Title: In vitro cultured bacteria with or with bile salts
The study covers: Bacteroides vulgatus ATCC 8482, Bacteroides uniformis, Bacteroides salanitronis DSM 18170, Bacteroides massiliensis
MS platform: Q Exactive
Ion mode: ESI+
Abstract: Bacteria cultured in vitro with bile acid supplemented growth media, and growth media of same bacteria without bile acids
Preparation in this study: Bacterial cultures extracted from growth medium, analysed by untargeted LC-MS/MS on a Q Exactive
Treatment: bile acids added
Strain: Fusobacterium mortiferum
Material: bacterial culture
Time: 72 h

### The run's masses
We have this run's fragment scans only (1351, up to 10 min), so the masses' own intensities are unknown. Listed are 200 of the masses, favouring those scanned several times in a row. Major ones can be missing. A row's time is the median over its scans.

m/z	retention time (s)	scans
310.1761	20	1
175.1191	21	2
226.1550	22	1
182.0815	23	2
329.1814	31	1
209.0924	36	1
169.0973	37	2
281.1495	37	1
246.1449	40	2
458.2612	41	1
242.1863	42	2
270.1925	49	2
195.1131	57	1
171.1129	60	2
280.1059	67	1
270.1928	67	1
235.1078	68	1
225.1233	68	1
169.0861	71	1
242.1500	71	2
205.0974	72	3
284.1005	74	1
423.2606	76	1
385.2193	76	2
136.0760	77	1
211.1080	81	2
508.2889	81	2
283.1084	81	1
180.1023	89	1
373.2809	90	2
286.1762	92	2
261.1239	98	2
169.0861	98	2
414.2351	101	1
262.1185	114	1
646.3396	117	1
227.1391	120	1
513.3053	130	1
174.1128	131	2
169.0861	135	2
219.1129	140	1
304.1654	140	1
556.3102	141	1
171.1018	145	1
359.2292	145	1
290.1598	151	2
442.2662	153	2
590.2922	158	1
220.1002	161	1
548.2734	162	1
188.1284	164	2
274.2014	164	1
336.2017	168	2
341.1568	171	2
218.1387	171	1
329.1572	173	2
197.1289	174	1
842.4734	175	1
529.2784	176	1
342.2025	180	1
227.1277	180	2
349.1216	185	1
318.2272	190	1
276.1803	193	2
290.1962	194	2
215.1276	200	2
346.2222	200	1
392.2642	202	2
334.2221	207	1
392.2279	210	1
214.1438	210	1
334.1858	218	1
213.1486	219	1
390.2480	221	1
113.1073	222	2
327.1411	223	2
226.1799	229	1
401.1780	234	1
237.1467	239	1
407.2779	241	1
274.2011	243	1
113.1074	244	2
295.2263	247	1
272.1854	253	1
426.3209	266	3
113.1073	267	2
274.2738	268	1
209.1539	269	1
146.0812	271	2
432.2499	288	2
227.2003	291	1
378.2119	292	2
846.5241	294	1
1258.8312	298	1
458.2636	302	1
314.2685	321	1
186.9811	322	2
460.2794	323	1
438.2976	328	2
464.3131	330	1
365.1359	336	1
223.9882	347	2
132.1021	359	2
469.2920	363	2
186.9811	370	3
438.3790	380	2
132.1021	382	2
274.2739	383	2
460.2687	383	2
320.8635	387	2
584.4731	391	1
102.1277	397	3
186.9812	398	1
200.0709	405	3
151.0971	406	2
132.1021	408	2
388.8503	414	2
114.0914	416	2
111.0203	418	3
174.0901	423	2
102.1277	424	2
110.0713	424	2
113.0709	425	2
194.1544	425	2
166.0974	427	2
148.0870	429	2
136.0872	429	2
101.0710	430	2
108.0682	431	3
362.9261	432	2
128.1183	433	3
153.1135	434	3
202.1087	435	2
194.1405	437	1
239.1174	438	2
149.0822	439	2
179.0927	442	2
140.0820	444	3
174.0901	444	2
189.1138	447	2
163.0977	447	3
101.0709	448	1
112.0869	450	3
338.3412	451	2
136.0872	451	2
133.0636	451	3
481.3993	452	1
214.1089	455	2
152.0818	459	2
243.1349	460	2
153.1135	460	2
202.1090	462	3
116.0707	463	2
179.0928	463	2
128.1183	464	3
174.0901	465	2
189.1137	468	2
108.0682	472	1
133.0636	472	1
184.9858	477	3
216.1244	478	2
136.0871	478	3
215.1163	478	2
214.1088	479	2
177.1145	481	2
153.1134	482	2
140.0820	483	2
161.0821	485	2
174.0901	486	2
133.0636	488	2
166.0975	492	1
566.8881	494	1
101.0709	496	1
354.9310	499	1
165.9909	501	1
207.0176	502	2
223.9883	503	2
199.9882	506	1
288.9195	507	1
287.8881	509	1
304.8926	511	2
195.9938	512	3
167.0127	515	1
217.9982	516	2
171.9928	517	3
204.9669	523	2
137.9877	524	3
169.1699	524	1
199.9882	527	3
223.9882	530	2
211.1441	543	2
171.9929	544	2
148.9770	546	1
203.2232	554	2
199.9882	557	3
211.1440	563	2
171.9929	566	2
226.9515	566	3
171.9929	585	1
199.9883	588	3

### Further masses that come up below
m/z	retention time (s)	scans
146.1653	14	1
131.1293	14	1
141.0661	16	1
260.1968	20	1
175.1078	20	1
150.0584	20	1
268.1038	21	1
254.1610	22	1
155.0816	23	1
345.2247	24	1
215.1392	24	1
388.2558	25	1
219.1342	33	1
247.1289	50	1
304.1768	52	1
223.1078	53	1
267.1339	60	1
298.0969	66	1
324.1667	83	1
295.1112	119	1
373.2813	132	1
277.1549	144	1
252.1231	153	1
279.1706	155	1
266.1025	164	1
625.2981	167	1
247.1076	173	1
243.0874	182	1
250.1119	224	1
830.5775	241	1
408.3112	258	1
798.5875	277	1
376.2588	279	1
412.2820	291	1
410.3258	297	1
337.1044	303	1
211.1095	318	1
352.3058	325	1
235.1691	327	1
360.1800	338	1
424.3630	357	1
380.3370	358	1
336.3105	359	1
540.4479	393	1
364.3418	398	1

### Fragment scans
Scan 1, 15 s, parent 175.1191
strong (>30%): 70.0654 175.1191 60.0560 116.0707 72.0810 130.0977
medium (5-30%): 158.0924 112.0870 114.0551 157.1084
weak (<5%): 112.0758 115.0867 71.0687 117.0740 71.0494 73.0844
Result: Level 2: Arginine | C6H14N4O2 | [M+H]+ | N=C(N)NCCCC(N)C(=O)O Stereochemistry is not determined. Belongs to Organic acids and derivatives / Carboxylic acids and derivatives.
Peaks:
  175.1191: C6H15N4O2+ (precursor)
  158.0924: C6H12N3O2+ (NH3 lost)
  157.1084: C6H13N4O+ (H2O lost)
  130.0977: C5H12N3O+ (CH3NO lost)
  116.0707: C5H10NO2+ from *CCCC(N)C(=O)O
  115.0867: C5H11N2O+ (CH4N2O lost)
  112.0870: C5H10N3+ (CH5NO2 lost)
  72.0810: C4H10N+ (C2H5N3O2 lost)
  70.0654: C4H8N+ (C2H7N3O2 lost)

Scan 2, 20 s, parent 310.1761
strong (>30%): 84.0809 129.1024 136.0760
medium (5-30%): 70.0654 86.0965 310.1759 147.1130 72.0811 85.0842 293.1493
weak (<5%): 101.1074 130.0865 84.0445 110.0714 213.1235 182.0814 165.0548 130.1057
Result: Tentatively H-Lys-Tyr-OH, NCCCCC(N)C(=O)NC(Cc1ccc(O)cc1)C(=O)O or a related isomer (C15H23N3O4, [M+H]+). Likely class: Carboxylic acids and derivatives.
Peaks:
  310.1759: C15H24N3O4+ (precursor)
  293.1493: C15H21N2O4+ (NH3 lost)
  147.1130: C6H15N2O2+ (C9H9NO2 lost)
  136.0760: C8H10NO+ (C7H14N2O3 lost)
  130.0865: C6H12NO2+ (C9H12N2O2 lost)
  129.1024: C6H13N2O+ (C9H11NO3 lost)
  101.1074: C5H13N2+
  86.0965: C5H12N+
  84.0809: C5H10N+
  84.0445: C4H6NO+
  72.0811: C4H10N+
  70.0654: C4H8N+
Chance of each structure for C15H23N3O4 [M+H]+:
  H-Lys-Tyr-OH, NCCCCC(N)C(=O)NC(Cc1ccc(O)cc1)C(=O)O, p=39%
  tyrosyllysine, NCCCCC(NC(=O)C(N)Cc1ccc(O)cc1)C(=O)O, p=16%
  not listed, p=45%

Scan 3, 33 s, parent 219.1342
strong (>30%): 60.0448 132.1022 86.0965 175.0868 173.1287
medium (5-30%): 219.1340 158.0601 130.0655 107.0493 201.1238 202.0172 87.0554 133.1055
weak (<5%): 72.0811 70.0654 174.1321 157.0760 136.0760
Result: Level 2: Serylleucine | C9H18N2O4 | [M+H]+ | CC(C)CC(NC(=O)C(N)CO)C(=O)O Alternative with the same formula: Ser-Ile (CCC(C)C(NC(=O)C(N)CO)C(=O)O). Compound class: Carboxylic acids and derivatives.
Peaks:
  219.1340: C9H19N2O4+ (precursor)
  201.1238: C9H17N2O3+ (H2O lost)
  173.1287: C8H17N2O2+ (CH2O2 lost)
  132.1022: C6H14NO2+ (C3H5NO2 lost)
  87.0554: C3H7N2O+ (C6H12O3 lost)
  86.0965: C5H12N+ (C4H7NO4 lost)
  72.0811: C4H10N+ (C5H9NO4 lost)
  70.0654: C4H8N+ (C5H11NO4 lost)
  60.0448: C2H6NO+ (C7H13NO3 lost)

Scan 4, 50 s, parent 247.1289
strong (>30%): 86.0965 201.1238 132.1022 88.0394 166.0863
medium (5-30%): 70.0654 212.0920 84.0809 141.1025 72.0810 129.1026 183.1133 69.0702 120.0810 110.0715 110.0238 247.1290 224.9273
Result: Level 2: aspartylleucine | C10H18N2O5 | [M+H]+ | CC(C)CC(NC(=O)C(N)CC(=O)O)C(=O)O A positional isomer or stereoisomer could give the same spectrum. Belongs to Carboxylic acids and derivatives.
Peaks:
  247.1290: C10H19N2O5+ (precursor)
  212.0920: C10H14NO4+ (H2O + NH3 lost)
  201.1238: C9H17N2O3+ (CH2O2 lost)
  183.1133: C9H15N2O2+ (CH2O2 + H2O lost)
  166.0863: C9H12NO2+
  141.1025: C7H13N2O+ (C3H6O4 lost)
  132.1022: C6H14NO2+ (C4H5NO3 lost)
  129.1026: C6H13N2O+ (C4H6O4 lost)
  120.0810: C8H10N+
  110.0238: C5H4NO2+
  88.0394: C3H6NO2+ (C7H13NO3 lost)
  86.0965: C5H12N+ (C5H7NO5 lost)
  84.0809: C5H10N+ (C5H9NO5 lost)
  72.0810: C4H10N+ (C6H9NO5 lost)
  70.0654: C4H8N+ (C6H11NO5 lost)
  69.0702: C5H9+ (C5H10N2O5 lost)

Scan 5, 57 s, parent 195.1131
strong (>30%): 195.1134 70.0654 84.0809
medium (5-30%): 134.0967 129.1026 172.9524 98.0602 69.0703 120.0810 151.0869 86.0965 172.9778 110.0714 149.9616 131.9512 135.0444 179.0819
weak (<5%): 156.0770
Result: Tentatively O=C1C2CCCN2C(=O)C2CCCN12 or a related isomer (C10H14N2O2, [M+H]+). Likely class: Carboxylic acids and derivatives.
Peaks:
  195.1134: C10H15N2O2+ (precursor)
  179.0819: C9H11N2O2+ (CH4 lost)
  151.0869: C8H11N2O+ (C2H4O lost)
  135.0444: C8H7O2+ (C2H8N2 lost)
  134.0967: C9H12N+ (CH3NO2 lost)
  129.1026: C6H13N2O+ (C4H2O lost)
  120.0810: C8H10N+ (C2H5NO2 lost)
  98.0602: C5H8NO+ (C5H7NO lost)
  86.0965: C5H12N+ (C5H3NO2 lost)
  84.0809: C5H10N+ (C5H5NO2 lost)
  70.0654: C4H8N+ (C6H7NO2 lost)
  69.0703: C5H9+ (C5H6N2O2 lost)

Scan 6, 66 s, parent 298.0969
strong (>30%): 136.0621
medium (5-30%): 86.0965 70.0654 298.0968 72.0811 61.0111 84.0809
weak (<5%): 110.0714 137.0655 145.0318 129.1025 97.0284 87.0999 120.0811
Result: Level 3: C11H15N5O3S | [M+H]+ | 5'-methylthioadenosine or isomer | CSCC1OC(n2cnc3c(N)ncnc32)C(O)C1O. Compound class: 5-deoxyribonucleosides.
Peaks:
  298.0968: C11H16N5O3S+ (precursor)
  145.0318: C6H9O2S+ (C5H7N5O lost)
  136.0621: C5H6N5+ (C6H10O3S lost)
  97.0284: C5H5O2+
  61.0111: C2H5S+

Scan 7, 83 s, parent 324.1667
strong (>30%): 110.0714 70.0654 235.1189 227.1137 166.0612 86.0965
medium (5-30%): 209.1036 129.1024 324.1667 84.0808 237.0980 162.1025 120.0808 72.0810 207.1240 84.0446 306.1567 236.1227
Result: Tentatively CC(NC(=O)C(Cc1cnc[nH]1)NC(=O)C1CCCN1)C(=O)O or a related isomer (C14H21N5O4, [M+H]+).
Peaks:
  324.1667: C14H22N5O4+ (precursor)
  306.1567: C14H20N5O3+ (H2O lost)
  237.0980: C10H13N4O3+ (C4H9NO lost)
  235.1189: C11H15N4O2+ (C3H7NO2 lost)
  227.1137: C9H15N4O3+ (C5H7NO lost)
  209.1036: C9H13N4O2+ (C5H9NO2 lost)
  207.1240: C10H15N4O+ (C4H7NO3 lost)
  166.0612: C7H8N3O2+ (C7H14N2O2 lost)
  162.1025: C9H12N3+ (C5H10N2O4 lost)
  129.1024: C6H13N2O+ (C8H9N3O3 lost)
  120.0808: C8H10N+
  110.0714: C5H8N3+
  86.0965: C5H12N+
  84.0808: C5H10N+
  84.0446: C4H6NO+
  72.0810: C4H10N+
  70.0654: C4H8N+

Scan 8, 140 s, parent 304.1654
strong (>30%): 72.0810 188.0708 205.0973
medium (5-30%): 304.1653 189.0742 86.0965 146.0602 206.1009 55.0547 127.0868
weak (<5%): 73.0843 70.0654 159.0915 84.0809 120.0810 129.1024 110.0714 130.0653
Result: Val-trp, C16H21N3O3, [M+H]+, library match (level 2). SMILES CC(C)C(N)C(=O)NC(Cc1c[nH]c2ccccc12)C(=O)O. (Carboxylic acids and derivatives).
Peaks:
  304.1653: C16H22N3O3+ (precursor)
  205.0973: C11H13N2O2+ from *NC(Cc1c[nH]c2ccccc12)C(=O)O
  188.0708: C11H10NO2+ from *C(Cc1c[nH]c2ccccc12)C(=O)O
  159.0915: C10H11N2+ tryptophan immonium
  146.0602: C9H8NO+ (C7H14N2O2 lost)
  130.0653: C9H8N+ indolylmethyl (quinolinium)
  129.1024: C6H13N2O+ (C10H9NO2 lost)
  127.0868: C6H11N2O+ (C10H11NO2 lost)
  120.0810: C8H10N+ (C8H12N2O3 lost)
  110.0714: C5H8N3+ (C11H14O3 lost)
  86.0965: C5H12N+
  84.0809: C5H10N+
  72.0810: C4H10N+ valine immonium
  70.0654: C4H8N+
  55.0547: C4H7+

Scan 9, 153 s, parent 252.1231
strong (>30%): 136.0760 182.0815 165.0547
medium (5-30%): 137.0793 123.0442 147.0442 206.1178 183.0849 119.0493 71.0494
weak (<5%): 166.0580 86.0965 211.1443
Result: Tyr-C4:0, C13H17NO4, [M+H]+, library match (level 2). SMILES CCCC(=O)NC(Cc1ccc(O)cc1)C(=O)O.
Peaks:
  206.1178: C12H16NO2+ (CH2O2 lost)
  182.0815: C9H12NO3+ from *NC(Cc1ccc(O)cc1)C(=O)O
  165.0547: C9H9O3+ from *C(Cc1ccc(O)cc1)C(=O)O
  147.0442: C9H7O2+ (C4H11NO2 lost)
  136.0760: C8H10NO+ tyrosine immonium
  123.0442: C7H7O2+ (C6H11NO2 lost)
  119.0493: C8H7O+ (C5H11NO3 lost)
  71.0494: C4H7O+ from *C(=O)CCC

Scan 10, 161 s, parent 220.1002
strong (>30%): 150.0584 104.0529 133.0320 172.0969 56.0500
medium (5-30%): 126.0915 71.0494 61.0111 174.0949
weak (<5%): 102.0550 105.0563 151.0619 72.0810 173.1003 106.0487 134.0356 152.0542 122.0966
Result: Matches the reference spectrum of Met-C4:0. Formula C9H17NO3S, ion [M+H]+, structure CCCC(=O)NC(CCSC)C(=O)O.
Peaks:
  174.0949: C8H16NOS+ (CH2O2 lost)
  172.0969: C8H14NO3+ (CH4S lost)
  150.0584: C5H12NO2S+ from *NC(CCSC)C(=O)O
  133.0320: C5H9O2S+ from *C(CCSC)C(=O)O
  126.0915: C7H12NO+ (C2H6O2S lost)
  104.0529: C4H10NS+ (C5H8O3 lost)
  102.0550: C4H8NO2+ (C5H10OS lost)
  71.0494: C4H7O+ from *C(=O)CCC
  61.0111: C2H5S+ (C7H13NO3 lost)
  56.0500: C3H6N+ (C6H12O3S lost)

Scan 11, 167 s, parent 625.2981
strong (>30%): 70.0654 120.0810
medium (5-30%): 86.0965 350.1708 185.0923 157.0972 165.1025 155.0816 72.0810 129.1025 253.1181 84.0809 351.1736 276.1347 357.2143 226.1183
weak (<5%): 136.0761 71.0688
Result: Tentatively NC(=O)CCC(NC(=O)C(N)Cc1ccccc1)C(=O)N1CCCC1C(=O)NC(CO)C(=O)NC(Cc1ccccc1)C(=O)O or a related isomer (C31H40N6O8, [M+H]+). Likely class: Carboxylic acids and derivatives.
Peaks:
  357.2143: C16H29N4O5+
  350.1708: C17H24N3O5+
  276.1347: C14H18N3O3+
  253.1181: C12H17N2O4+
  226.1183: C10H16N3O3+
  185.0923: C8H13N2O3+
  165.1025: C9H13N2O+
  157.0972: C7H13N2O2+
  155.0816: C7H11N2O2+
  136.0761: C8H10NO+
  129.1025: C6H13N2O+
  120.0810: C8H10N+
  86.0965: C5H12N+
  84.0809: C5H10N+
  72.0810: C4H10N+
  70.0654: C4H8N+

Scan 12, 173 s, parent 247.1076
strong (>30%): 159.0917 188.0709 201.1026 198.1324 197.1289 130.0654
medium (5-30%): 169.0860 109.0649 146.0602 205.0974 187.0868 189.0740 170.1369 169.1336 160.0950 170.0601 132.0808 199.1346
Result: Tentative: N-Acetyltryptophan (C13H14N2O3, [M+H]+), CC(=O)NC(Cc1c[nH]c2ccccc12)C(=O)O, or a close isomer. Belongs to Organic acids and derivatives / Carboxylic acids and derivatives.
Peaks:
  205.0974: C11H13N2O2+ (C2H2O lost)
  201.1026: C12H13N2O+ (CH2O2 lost)
  188.0709: C11H10NO2+ (C2H5NO lost)
  187.0868: C11H11N2O+ (C2H4O2 lost)
  170.0601: C11H8NO+ (C2H7NO2 lost)
  159.0917: C10H11N2+ (C3H4O3 lost)
  146.0602: C9H8NO+ (C4H7NO2 lost)
  132.0808: C9H10N+ (C4H5NO3 lost)
  130.0654: C9H8N+ (C4H7NO3 lost)

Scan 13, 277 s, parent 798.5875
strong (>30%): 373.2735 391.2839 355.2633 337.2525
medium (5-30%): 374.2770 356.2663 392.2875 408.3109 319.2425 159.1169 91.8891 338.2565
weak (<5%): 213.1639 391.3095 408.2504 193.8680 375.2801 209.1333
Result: Tentatively 7alpha-hydroxy-3-oxo-5beta-cholan-24-oate, CC(CCC(=O)O)C1CCC2C3C(O)CC4CC(=O)CCC4(C)C3CCC12C or a related isomer (C24H38O4, [2M+NH4]+). Likely class: Steroids and steroid derivatives. This ion alone may not settle the call.
Peaks:
  408.3109: C24H42NO4+
  391.2839: C24H39O4+
  373.2735: C24H37O3+
  355.2633: C24H35O2+
  337.2525: C24H33O+
  319.2425: C24H31+
  213.1639: C16H21+
  159.1169: C12H15+

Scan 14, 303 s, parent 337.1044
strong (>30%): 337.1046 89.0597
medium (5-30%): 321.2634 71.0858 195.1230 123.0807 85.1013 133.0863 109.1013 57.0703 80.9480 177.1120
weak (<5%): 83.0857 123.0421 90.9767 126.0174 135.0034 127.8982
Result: [M+Na]+ of C18H18O5, probably Diethylene glycol dibenzoate, O=C(OCCOCCOC(=O)c1ccccc1)c1ccccc1. This ion alone may not settle the call.
Peaks:
  337.1046: C18H18NaO5+ (precursor)
  123.0807: C8H11O+
  123.0421: C5H8NaO2+
  109.1013: C8H13+
  85.1013: C6H13+
  83.0857: C6H11+
  71.0858: C5H11+
  57.0703: C4H9+

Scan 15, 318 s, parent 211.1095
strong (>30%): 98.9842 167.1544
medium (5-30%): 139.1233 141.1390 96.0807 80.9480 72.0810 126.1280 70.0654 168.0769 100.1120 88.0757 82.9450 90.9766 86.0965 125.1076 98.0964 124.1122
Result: Tentatively Di-n-butyl phosphate, CCCCOP(=O)(O)OCCCC or a related isomer (C8H19O4P, [M+H]+). Likely class: Organic phosphoric acids and derivatives.
Peaks:
  98.9842: H4O4P+ (C8H16 lost)
Chance of each structure for C8H19O4P [M+H]+:
  Di-n-butyl phosphate, CCCCOP(=O)(O)OCCCC, p=41%
  2-Ethylhexyl dihydrogen phosphate, CCCCC(CC)COP(=O)(O)O, p=8%
  Octyl dihydrogen phosphate, CCCCCCCCOP(=O)(O)O, p=6%
  not listed, p=45%

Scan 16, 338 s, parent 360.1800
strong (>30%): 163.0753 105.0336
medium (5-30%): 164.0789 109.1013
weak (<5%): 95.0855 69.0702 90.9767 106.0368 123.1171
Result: Tentatively Di(propylene glycol) dibenzoate, CC(COCC(C)OC(=O)c1ccccc1)OC(=O)c1ccccc1 (C20H22O5, [M+NH4]+). Likely class: Benzene and substituted derivatives.
Peaks:
  163.0753: C10H11O2+ (C10H15NO3 lost)
  109.1013: C8H13+
  105.0336: C7H5O+
Chance of each structure for C20H22O5 [M+NH4]+:
  Di(propylene glycol) dibenzoate, CC(COCC(C)OC(=O)c1ccccc1)OC(=O)c1ccccc1, p=62%
  2-(2-benzoyloxypropoxy)propyl benzoate, CC(COC(=O)c1ccccc1)OCC(C)OC(=O)c1ccccc1, p=14%
  2-(1-benzoyloxypropan-2-yloxy)propyl benzoate, CC(COC(=O)c1ccccc1)OC(C)COC(=O)c1ccccc1, p=6%
  3-(3-benzoyloxypropoxy)propyl benzoate, O=C(OCCCOCCCOC(=O)c1ccccc1)c1ccccc1, p=4%
  not listed, p=14%

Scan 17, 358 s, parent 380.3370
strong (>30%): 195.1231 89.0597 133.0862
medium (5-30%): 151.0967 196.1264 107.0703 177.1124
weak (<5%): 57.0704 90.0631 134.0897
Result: Tentatively 3,6,9,12-Tetraoxatetracosan-1-ol, CCCCCCCCCCCCOCCOCCOCCOCCO or a related isomer (C20H42O5, [M+NH4]+). Likely class: Organooxygen compounds.
Peaks:
  195.1231: C8H19O5+ (C12H27N lost)
  151.0967: C6H15O4+
  107.0703: C4H11O3+

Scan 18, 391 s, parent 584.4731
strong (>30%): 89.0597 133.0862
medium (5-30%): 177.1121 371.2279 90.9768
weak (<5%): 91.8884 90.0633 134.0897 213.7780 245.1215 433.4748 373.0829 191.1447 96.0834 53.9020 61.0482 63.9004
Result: Tentatively CCCCCCCCCCCCCCOCCOCCOCCOCCOCCOCCOCCOCCO or a related isomer (C30H62O9, [M+NH4]+). Likely class: Organooxygen compounds.
Peaks:
  371.2279: C16H35O9+
  177.1121: C8H17O4+
  133.0862: C6H13O3+
  89.0597: C4H9O2+

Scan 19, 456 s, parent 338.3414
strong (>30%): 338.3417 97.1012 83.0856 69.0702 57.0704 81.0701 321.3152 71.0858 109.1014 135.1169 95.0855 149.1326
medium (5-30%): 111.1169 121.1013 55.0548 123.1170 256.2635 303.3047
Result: FA 22:1 amide, C22H43NO, [M+H]+ (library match). Belongs to fatty acid amide.
Peaks:
  338.3417: C22H44NO+ (precursor)
  321.3152: C22H41O+ (NH3 lost)
  303.3047: C22H39+ (H2O + NH3 lost)
  149.1326: C11H17+
  135.1169: C10H15+
  123.1170: C9H15+
  121.1013: C9H13+
  111.1169: C8H15+
  109.1014: C8H13+
  97.1012: C7H13+
  95.0855: C7H11+
  83.0856: C6H11+
  81.0701: C6H9+
  71.0858: C5H11+
  69.0702: C5H9+
  57.0704: C4H9+
  55.0548: C4H7+

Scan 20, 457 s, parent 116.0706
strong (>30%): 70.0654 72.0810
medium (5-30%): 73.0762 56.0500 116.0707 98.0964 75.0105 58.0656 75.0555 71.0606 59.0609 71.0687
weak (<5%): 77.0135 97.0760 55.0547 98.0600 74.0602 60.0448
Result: [M+H]+ of C5H9NO2, probably Proline, O=C(O)C1CCCN1. Likely class: Carboxylic acids and derivatives.
Peaks:
  116.0707: C5H10NO2+ (precursor)
  98.0600: C5H8NO+ (H2O lost)
  74.0602: C3H8NO+ (C2H2O lost)
  72.0810: C4H10N+ (CO2 lost)
  70.0654: C4H8N+ pyrrolinium (proline/pyrrolidine immonium)
  60.0448: C2H6NO+ (C3H4O lost)
  58.0656: C3H8N+ (C2H2O2 lost)
  56.0500: C3H6N+ (C2H4O2 lost)
  55.0547: C4H7+ (CH3NO2 lost)
Chance of each structure for C5H9NO2 [M+H]+:
  Proline, O=C(O)C1CCCN1, p=71%
  2-(prop-1-enylamino)acetic acid, CC=CNCC(=O)O, p=5%
  not listed, p=24%

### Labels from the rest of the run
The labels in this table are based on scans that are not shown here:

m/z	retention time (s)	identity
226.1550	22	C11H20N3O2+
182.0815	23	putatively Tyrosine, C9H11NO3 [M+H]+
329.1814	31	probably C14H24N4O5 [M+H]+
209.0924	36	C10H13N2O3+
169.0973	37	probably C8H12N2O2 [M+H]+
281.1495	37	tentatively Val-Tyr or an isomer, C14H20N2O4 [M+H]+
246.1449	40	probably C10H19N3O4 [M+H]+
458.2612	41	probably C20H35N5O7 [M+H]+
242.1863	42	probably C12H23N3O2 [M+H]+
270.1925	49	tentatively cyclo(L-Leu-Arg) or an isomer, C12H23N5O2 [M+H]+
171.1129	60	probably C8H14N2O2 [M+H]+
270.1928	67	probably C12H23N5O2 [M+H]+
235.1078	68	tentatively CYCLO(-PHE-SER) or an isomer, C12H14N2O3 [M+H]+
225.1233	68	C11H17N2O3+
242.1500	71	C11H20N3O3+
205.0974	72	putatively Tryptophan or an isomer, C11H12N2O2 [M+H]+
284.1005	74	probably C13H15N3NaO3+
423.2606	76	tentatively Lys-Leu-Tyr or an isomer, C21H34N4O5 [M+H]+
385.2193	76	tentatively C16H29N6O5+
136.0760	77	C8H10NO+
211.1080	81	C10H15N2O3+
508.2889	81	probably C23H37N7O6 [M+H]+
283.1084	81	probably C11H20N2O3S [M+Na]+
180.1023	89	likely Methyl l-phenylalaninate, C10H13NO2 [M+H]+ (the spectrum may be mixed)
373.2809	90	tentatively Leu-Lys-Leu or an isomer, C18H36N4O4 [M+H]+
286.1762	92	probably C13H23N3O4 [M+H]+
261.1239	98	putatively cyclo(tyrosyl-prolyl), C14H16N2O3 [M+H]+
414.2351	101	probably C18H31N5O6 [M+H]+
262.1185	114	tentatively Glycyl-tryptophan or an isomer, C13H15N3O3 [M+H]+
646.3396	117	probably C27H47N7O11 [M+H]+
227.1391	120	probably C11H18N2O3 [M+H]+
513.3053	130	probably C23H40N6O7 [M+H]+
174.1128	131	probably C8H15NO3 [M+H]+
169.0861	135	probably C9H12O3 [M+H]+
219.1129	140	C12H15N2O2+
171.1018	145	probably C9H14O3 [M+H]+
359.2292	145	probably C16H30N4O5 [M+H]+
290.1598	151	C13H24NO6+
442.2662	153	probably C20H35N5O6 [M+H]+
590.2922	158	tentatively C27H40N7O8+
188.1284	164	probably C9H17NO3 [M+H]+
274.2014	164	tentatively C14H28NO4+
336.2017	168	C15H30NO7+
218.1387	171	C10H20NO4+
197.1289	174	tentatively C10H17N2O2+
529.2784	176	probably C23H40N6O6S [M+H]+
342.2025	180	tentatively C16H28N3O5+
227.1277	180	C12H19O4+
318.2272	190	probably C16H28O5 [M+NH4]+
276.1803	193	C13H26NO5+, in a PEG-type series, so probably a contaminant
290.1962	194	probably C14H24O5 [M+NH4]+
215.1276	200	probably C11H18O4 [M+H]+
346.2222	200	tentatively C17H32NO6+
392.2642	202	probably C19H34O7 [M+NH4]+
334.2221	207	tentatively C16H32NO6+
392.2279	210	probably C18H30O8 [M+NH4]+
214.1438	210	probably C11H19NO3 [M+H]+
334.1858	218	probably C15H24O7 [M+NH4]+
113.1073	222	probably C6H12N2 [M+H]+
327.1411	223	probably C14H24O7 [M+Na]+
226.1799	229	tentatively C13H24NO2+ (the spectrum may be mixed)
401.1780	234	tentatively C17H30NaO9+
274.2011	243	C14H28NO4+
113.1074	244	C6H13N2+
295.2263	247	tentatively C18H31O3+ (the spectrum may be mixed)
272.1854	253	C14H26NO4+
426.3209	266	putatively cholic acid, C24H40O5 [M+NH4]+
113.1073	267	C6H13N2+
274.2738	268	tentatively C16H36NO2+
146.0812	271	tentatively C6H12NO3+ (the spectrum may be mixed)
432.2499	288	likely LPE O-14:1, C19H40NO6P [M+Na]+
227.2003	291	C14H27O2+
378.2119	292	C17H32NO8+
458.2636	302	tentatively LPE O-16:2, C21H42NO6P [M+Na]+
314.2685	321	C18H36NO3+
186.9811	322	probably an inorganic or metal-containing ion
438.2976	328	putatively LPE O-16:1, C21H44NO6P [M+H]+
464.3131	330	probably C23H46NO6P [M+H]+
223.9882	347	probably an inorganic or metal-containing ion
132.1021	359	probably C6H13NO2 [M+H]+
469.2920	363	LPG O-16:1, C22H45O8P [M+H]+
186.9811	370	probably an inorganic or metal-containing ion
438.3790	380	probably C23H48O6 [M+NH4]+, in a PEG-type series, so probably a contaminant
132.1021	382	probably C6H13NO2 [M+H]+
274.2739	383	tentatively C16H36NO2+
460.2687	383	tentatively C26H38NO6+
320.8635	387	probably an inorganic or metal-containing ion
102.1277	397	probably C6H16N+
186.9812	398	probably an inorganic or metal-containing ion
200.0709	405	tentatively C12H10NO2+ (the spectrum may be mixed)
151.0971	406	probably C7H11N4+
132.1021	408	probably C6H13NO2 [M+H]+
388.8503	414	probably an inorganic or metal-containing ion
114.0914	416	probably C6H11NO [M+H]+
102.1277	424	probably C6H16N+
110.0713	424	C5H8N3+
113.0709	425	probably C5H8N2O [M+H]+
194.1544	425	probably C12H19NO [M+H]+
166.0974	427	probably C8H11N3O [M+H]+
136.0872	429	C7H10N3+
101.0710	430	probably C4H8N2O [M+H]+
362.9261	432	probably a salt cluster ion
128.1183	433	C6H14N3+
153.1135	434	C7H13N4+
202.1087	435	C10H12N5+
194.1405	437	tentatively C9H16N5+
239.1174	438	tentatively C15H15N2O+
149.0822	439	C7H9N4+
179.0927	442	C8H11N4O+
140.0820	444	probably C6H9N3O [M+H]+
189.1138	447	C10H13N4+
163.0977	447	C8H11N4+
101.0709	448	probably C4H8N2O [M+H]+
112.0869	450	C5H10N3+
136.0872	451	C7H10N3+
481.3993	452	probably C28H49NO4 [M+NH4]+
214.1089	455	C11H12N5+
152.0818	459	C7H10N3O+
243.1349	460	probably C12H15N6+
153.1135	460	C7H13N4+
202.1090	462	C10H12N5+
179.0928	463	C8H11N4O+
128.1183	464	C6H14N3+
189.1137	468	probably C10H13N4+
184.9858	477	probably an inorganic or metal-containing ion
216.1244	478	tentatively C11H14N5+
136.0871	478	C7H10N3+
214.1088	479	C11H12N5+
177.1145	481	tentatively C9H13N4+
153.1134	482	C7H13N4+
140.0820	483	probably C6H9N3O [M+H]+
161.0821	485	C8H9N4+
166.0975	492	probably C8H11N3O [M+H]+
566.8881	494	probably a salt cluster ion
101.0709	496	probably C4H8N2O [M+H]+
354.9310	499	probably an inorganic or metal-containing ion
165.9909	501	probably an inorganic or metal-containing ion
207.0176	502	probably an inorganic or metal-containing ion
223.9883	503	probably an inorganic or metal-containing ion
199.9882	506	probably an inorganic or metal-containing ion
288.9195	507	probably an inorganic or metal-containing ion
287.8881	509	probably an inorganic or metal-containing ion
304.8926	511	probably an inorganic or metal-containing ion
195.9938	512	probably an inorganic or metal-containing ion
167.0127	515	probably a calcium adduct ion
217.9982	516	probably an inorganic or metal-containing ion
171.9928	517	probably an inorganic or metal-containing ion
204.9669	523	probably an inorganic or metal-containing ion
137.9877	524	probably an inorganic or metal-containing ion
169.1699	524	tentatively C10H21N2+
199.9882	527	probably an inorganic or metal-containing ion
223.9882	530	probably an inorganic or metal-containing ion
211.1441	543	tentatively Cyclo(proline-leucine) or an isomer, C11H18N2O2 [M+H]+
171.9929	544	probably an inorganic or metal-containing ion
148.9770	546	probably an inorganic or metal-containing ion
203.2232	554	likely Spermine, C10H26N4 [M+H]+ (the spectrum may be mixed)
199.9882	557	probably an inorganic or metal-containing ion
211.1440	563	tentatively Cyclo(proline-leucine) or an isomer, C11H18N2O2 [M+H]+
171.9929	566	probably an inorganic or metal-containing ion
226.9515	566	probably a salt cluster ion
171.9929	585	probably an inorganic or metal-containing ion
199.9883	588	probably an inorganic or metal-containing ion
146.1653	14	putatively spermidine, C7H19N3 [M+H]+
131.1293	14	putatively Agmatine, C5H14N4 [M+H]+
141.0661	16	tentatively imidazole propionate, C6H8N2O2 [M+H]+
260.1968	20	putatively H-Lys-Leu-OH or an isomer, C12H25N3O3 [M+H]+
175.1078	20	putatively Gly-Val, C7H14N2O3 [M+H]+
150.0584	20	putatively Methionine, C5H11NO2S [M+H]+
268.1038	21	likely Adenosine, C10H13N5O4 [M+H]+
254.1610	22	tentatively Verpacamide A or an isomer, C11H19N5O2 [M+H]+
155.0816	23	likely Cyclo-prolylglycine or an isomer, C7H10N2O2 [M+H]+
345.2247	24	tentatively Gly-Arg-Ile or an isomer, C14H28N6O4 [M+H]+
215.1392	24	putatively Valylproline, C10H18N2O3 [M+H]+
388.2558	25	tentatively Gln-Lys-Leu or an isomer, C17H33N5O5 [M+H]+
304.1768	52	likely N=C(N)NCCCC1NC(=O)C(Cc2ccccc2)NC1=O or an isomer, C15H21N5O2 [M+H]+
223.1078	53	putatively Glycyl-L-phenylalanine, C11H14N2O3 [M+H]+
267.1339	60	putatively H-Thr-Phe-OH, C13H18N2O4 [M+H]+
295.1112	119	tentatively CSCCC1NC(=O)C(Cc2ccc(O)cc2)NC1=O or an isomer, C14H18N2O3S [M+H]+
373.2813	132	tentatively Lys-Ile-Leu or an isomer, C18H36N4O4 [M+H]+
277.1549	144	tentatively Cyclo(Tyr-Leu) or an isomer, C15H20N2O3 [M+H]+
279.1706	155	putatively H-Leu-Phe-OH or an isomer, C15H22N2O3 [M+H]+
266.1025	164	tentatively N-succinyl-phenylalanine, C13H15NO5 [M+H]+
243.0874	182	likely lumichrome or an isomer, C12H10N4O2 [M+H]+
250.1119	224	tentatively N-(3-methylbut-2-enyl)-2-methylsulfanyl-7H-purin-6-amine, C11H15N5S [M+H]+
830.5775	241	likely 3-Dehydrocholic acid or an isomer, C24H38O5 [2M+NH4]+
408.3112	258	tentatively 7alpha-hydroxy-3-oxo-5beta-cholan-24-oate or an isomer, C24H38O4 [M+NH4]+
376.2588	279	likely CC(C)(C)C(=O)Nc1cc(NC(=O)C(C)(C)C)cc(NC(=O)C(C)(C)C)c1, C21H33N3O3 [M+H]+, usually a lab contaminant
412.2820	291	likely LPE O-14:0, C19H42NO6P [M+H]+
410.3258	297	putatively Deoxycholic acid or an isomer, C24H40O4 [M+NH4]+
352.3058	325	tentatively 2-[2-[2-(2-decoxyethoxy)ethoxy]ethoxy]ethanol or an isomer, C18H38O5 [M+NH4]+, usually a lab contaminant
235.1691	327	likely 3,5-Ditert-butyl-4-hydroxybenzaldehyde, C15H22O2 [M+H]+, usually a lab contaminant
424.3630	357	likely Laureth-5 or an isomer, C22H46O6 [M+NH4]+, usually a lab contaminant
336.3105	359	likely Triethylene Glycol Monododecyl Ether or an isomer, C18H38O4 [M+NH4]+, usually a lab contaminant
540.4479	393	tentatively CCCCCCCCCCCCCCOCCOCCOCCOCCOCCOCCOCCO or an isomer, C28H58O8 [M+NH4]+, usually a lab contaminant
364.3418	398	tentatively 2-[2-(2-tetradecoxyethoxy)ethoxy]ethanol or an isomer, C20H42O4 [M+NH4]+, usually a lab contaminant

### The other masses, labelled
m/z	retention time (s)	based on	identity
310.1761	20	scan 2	tentatively H-Lys-Tyr-OH or an isomer, C15H23N3O4 [M+H]+
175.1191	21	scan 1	putatively Arginine, C6H14N4O2 [M+H]+
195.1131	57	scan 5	tentatively O=C1C2CCCN2C(=O)C2CCCN12 or an isomer, C10H14N2O2 [M+H]+
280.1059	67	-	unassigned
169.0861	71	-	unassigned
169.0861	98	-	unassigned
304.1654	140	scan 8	putatively Val-trp, C16H21N3O3 [M+H]+
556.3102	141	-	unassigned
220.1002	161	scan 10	putatively Met-C4:0, C9H17NO3S [M+H]+
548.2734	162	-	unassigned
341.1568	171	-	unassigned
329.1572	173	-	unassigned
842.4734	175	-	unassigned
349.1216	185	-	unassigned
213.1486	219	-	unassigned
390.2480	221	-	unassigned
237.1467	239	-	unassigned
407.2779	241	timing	probably [M+H]+ of the molecule that gives 830.5775 (likely 3-Dehydrocholic acid or an isomer)
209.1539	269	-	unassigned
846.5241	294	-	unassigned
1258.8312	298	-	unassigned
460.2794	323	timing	probably [M+Na]+ of the molecule that gives 438.2976 (putatively LPE O-16:1)
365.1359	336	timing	probably [M+Na]+ of the molecule that gives 360.1800 (tentatively Di(propylene glycol) dibenzoate), usually a lab contaminant
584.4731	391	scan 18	tentatively CCCCCCCCCCCCCCOCCOCCOCCOCCOCCOCCOCCOCCO or an isomer, C30H62O9 [M+NH4]+, usually a lab contaminant
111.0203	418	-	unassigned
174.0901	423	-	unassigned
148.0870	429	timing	probably [M+H-H2O]+ of the molecule that gives 166.0974 (C8H11N3O)
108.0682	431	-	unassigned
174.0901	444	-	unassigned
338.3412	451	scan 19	putatively FA 22:1 amide, C22H43NO [M+H]+, usually a lab contaminant
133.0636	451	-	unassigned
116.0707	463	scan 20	likely Proline, C5H9NO2 [M+H]+
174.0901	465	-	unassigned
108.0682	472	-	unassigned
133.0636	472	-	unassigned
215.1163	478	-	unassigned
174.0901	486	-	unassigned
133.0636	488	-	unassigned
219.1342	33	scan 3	putatively Serylleucine or an isomer, C9H18N2O4 [M+H]+
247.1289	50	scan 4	putatively aspartylleucine or an isomer, C10H18N2O5 [M+H]+
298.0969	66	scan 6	tentatively 5'-methylthioadenosine or an isomer, C11H15N5O3S [M+H]+
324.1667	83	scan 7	tentatively CC(NC(=O)C(Cc1cnc[nH]1)NC(=O)C1CCCN1)C(=O)O or an isomer, C14H21N5O4 [M+H]+
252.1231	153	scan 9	putatively Tyr-C4:0, C13H17NO4 [M+H]+
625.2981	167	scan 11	tentatively NC(=O)CCC(NC(=O)C(N)Cc1ccccc1)C(=O)N1CCCC1C(=O)NC(CO)C(=O)NC(Cc1ccccc1)C(=O)O or an isomer, C31H40N6O8 [M+H]+
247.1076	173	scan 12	tentatively N-Acetyltryptophan or an isomer, C13H14N2O3 [M+H]+
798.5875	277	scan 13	tentatively 7alpha-hydroxy-3-oxo-5beta-cholan-24-oate or an isomer, C24H38O4 [2M+NH4]+
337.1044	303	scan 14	likely Diethylene glycol dibenzoate, C18H18O5 [M+Na]+, usually a lab contaminant
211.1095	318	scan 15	tentatively Di-n-butyl phosphate or an isomer, C8H19O4P [M+H]+, usually a lab contaminant
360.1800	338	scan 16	tentatively Di(propylene glycol) dibenzoate, C20H22O5 [M+NH4]+, usually a lab contaminant
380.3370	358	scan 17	tentatively 3,6,9,12-Tetraoxatetracosan-1-ol or an isomer, C20H42O5 [M+NH4]+, usually a lab contaminant

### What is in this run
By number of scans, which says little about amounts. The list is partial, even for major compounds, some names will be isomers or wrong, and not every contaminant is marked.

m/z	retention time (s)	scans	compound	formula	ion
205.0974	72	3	putatively Tryptophan or an isomer	C11H12N2O2	[M+H]+
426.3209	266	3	putatively cholic acid	C24H40O5	[M+NH4]+
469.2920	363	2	LPG O-16:1	C22H45O8P	[M+H]+
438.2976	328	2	putatively LPE O-16:1	C21H44NO6P	[M+H]+
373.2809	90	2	tentatively Leu-Lys-Leu or an isomer	C18H36N4O4	[M+H]+
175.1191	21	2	putatively Arginine	C6H14N4O2	[M+H]+
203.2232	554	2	likely Spermine (the spectrum may be mixed)	C10H26N4	[M+H]+
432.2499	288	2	likely LPE O-14:1	C19H40NO6P	[M+Na]+
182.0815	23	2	putatively Tyrosine	C9H11NO3	[M+H]+
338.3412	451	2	putatively FA 22:1 amide, usually a lab contaminant	C22H43NO	[M+H]+
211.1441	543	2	tentatively Cyclo(proline-leucine) or an isomer	C11H18N2O2	[M+H]+
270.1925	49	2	tentatively cyclo(L-Leu-Arg) or an isomer	C12H23N5O2	[M+H]+
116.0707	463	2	likely Proline	C5H9NO2	[M+H]+
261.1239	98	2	putatively cyclo(tyrosyl-prolyl)	C14H16N2O3	[M+H]+
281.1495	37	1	tentatively Val-Tyr or an isomer	C14H20N2O4	[M+H]+
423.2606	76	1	tentatively Lys-Leu-Tyr or an isomer	C21H34N4O5	[M+H]+
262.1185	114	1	tentatively Glycyl-tryptophan or an isomer	C13H15N3O3	[M+H]+
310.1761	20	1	tentatively H-Lys-Tyr-OH or an isomer	C15H23N3O4	[M+H]+
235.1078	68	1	tentatively CYCLO(-PHE-SER) or an isomer	C12H14N2O3	[M+H]+
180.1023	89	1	likely Methyl l-phenylalaninate (the spectrum may be mixed)	C10H13NO2	[M+H]+
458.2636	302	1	tentatively LPE O-16:2	C21H42NO6P	[M+Na]+
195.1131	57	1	tentatively O=C1C2CCCN2C(=O)C2CCCN12 or an isomer	C10H14N2O2	[M+H]+
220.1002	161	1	putatively Met-C4:0	C9H17NO3S	[M+H]+
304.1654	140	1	putatively Val-trp	C16H21N3O3	[M+H]+
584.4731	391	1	tentatively CCCCCCCCCCCCCCOCCOCCOCCOCCOCCOCCOCCOCCO or an isomer, usually a lab contaminant	C30H62O9	[M+NH4]+
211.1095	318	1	tentatively Di-n-butyl phosphate or an isomer, usually a lab contaminant	C8H19O4P	[M+H]+
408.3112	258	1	tentatively 7alpha-hydroxy-3-oxo-5beta-cholan-24-oate or an isomer	C24H38O4	[M+NH4]+
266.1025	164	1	tentatively N-succinyl-phenylalanine	C13H15NO5	[M+H]+
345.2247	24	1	tentatively Gly-Arg-Ile or an isomer	C14H28N6O4	[M+H]+
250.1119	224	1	tentatively N-(3-methylbut-2-enyl)-2-methylsulfanyl-7H-purin-6-amine	C11H15N5S	[M+H]+
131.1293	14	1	putatively Agmatine	C5H14N4	[M+H]+
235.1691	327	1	likely 3,5-Ditert-butyl-4-hydroxybenzaldehyde, usually a lab contaminant	C15H22O2	[M+H]+
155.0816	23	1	likely Cyclo-prolylglycine or an isomer	C7H10N2O2	[M+H]+
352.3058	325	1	tentatively 2-[2-[2-(2-decoxyethoxy)ethoxy]ethoxy]ethanol or an isomer, usually a lab contaminant	C18H38O5	[M+NH4]+
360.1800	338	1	tentatively Di(propylene glycol) dibenzoate, usually a lab contaminant	C20H22O5	[M+NH4]+
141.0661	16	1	tentatively imidazole propionate	C6H8N2O2	[M+H]+
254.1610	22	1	tentatively Verpacamide A or an isomer	C11H19N5O2	[M+H]+
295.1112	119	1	tentatively CSCCC1NC(=O)C(Cc2ccc(O)cc2)NC1=O or an isomer	C14H18N2O3S	[M+H]+
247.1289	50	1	putatively aspartylleucine or an isomer	C10H18N2O5	[M+H]+
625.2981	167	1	tentatively NC(=O)CCC(NC(=O)C(N)Cc1ccccc1)C(=O)N1CCCC1C(=O)NC(CO)C(=O)NC(Cc1ccccc1)C(=O)O or an isomer	C31H40N6O8	[M+H]+
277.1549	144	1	tentatively Cyclo(Tyr-Leu) or an isomer	C15H20N2O3	[M+H]+
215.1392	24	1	putatively Valylproline	C10H18N2O3	[M+H]+
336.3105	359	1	likely Triethylene Glycol Monododecyl Ether or an isomer, usually a lab contaminant	C18H38O4	[M+NH4]+
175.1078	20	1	putatively Gly-Val	C7H14N2O3	[M+H]+
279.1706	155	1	putatively H-Leu-Phe-OH or an isomer	C15H22N2O3	[M+H]+
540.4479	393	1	tentatively CCCCCCCCCCCCCCOCCOCCOCCOCCOCCOCCOCCO or an isomer, usually a lab contaminant	C28H58O8	[M+NH4]+
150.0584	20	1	putatively Methionine	C5H11NO2S	[M+H]+
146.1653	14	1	putatively spermidine	C7H19N3	[M+H]+
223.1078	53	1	putatively Glycyl-L-phenylalanine	C11H14N2O3	[M+H]+
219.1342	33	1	putatively Serylleucine or an isomer	C9H18N2O4	[M+H]+
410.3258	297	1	putatively Deoxycholic acid or an isomer	C24H40O4	[M+NH4]+
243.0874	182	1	likely lumichrome or an isomer	C12H10N4O2	[M+H]+
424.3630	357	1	likely Laureth-5 or an isomer, usually a lab contaminant	C22H46O6	[M+NH4]+
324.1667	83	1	tentatively CC(NC(=O)C(Cc1cnc[nH]1)NC(=O)C1CCCN1)C(=O)O or an isomer	C14H21N5O4	[M+H]+
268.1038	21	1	likely Adenosine	C10H13N5O4	[M+H]+
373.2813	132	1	tentatively Lys-Ile-Leu or an isomer	C18H36N4O4	[M+H]+
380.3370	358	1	tentatively 3,6,9,12-Tetraoxatetracosan-1-ol or an isomer, usually a lab contaminant	C20H42O5	[M+NH4]+
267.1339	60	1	putatively H-Thr-Phe-OH	C13H18N2O4	[M+H]+
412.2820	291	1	likely LPE O-14:0	C19H42NO6P	[M+H]+
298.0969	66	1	tentatively 5'-methylthioadenosine or an isomer	C11H15N5O3S	[M+H]+
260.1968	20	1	putatively H-Lys-Leu-OH or an isomer	C12H25N3O3	[M+H]+
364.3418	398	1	tentatively 2-[2-(2-tetradecoxyethoxy)ethoxy]ethanol or an isomer, usually a lab contaminant	C20H42O4	[M+NH4]+
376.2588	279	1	likely CC(C)(C)C(=O)Nc1cc(NC(=O)C(C)(C)C)cc(NC(=O)C(C)(C)C)c1, usually a lab contaminant	C21H33N3O3	[M+H]+
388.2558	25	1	tentatively Gln-Lys-Leu or an isomer	C17H33N5O5	[M+H]+
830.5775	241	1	likely 3-Dehydrocholic acid or an isomer	C24H38O5	[2M+NH4]+
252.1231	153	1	putatively Tyr-C4:0	C13H17NO4	[M+H]+
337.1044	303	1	likely Diethylene glycol dibenzoate, usually a lab contaminant	C18H18O5	[M+Na]+
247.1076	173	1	tentatively N-Acetyltryptophan or an isomer	C13H14N2O3	[M+H]+
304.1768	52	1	likely N=C(N)NCCCC1NC(=O)C(Cc2ccccc2)NC1=O or an isomer	C15H21N5O2	[M+H]+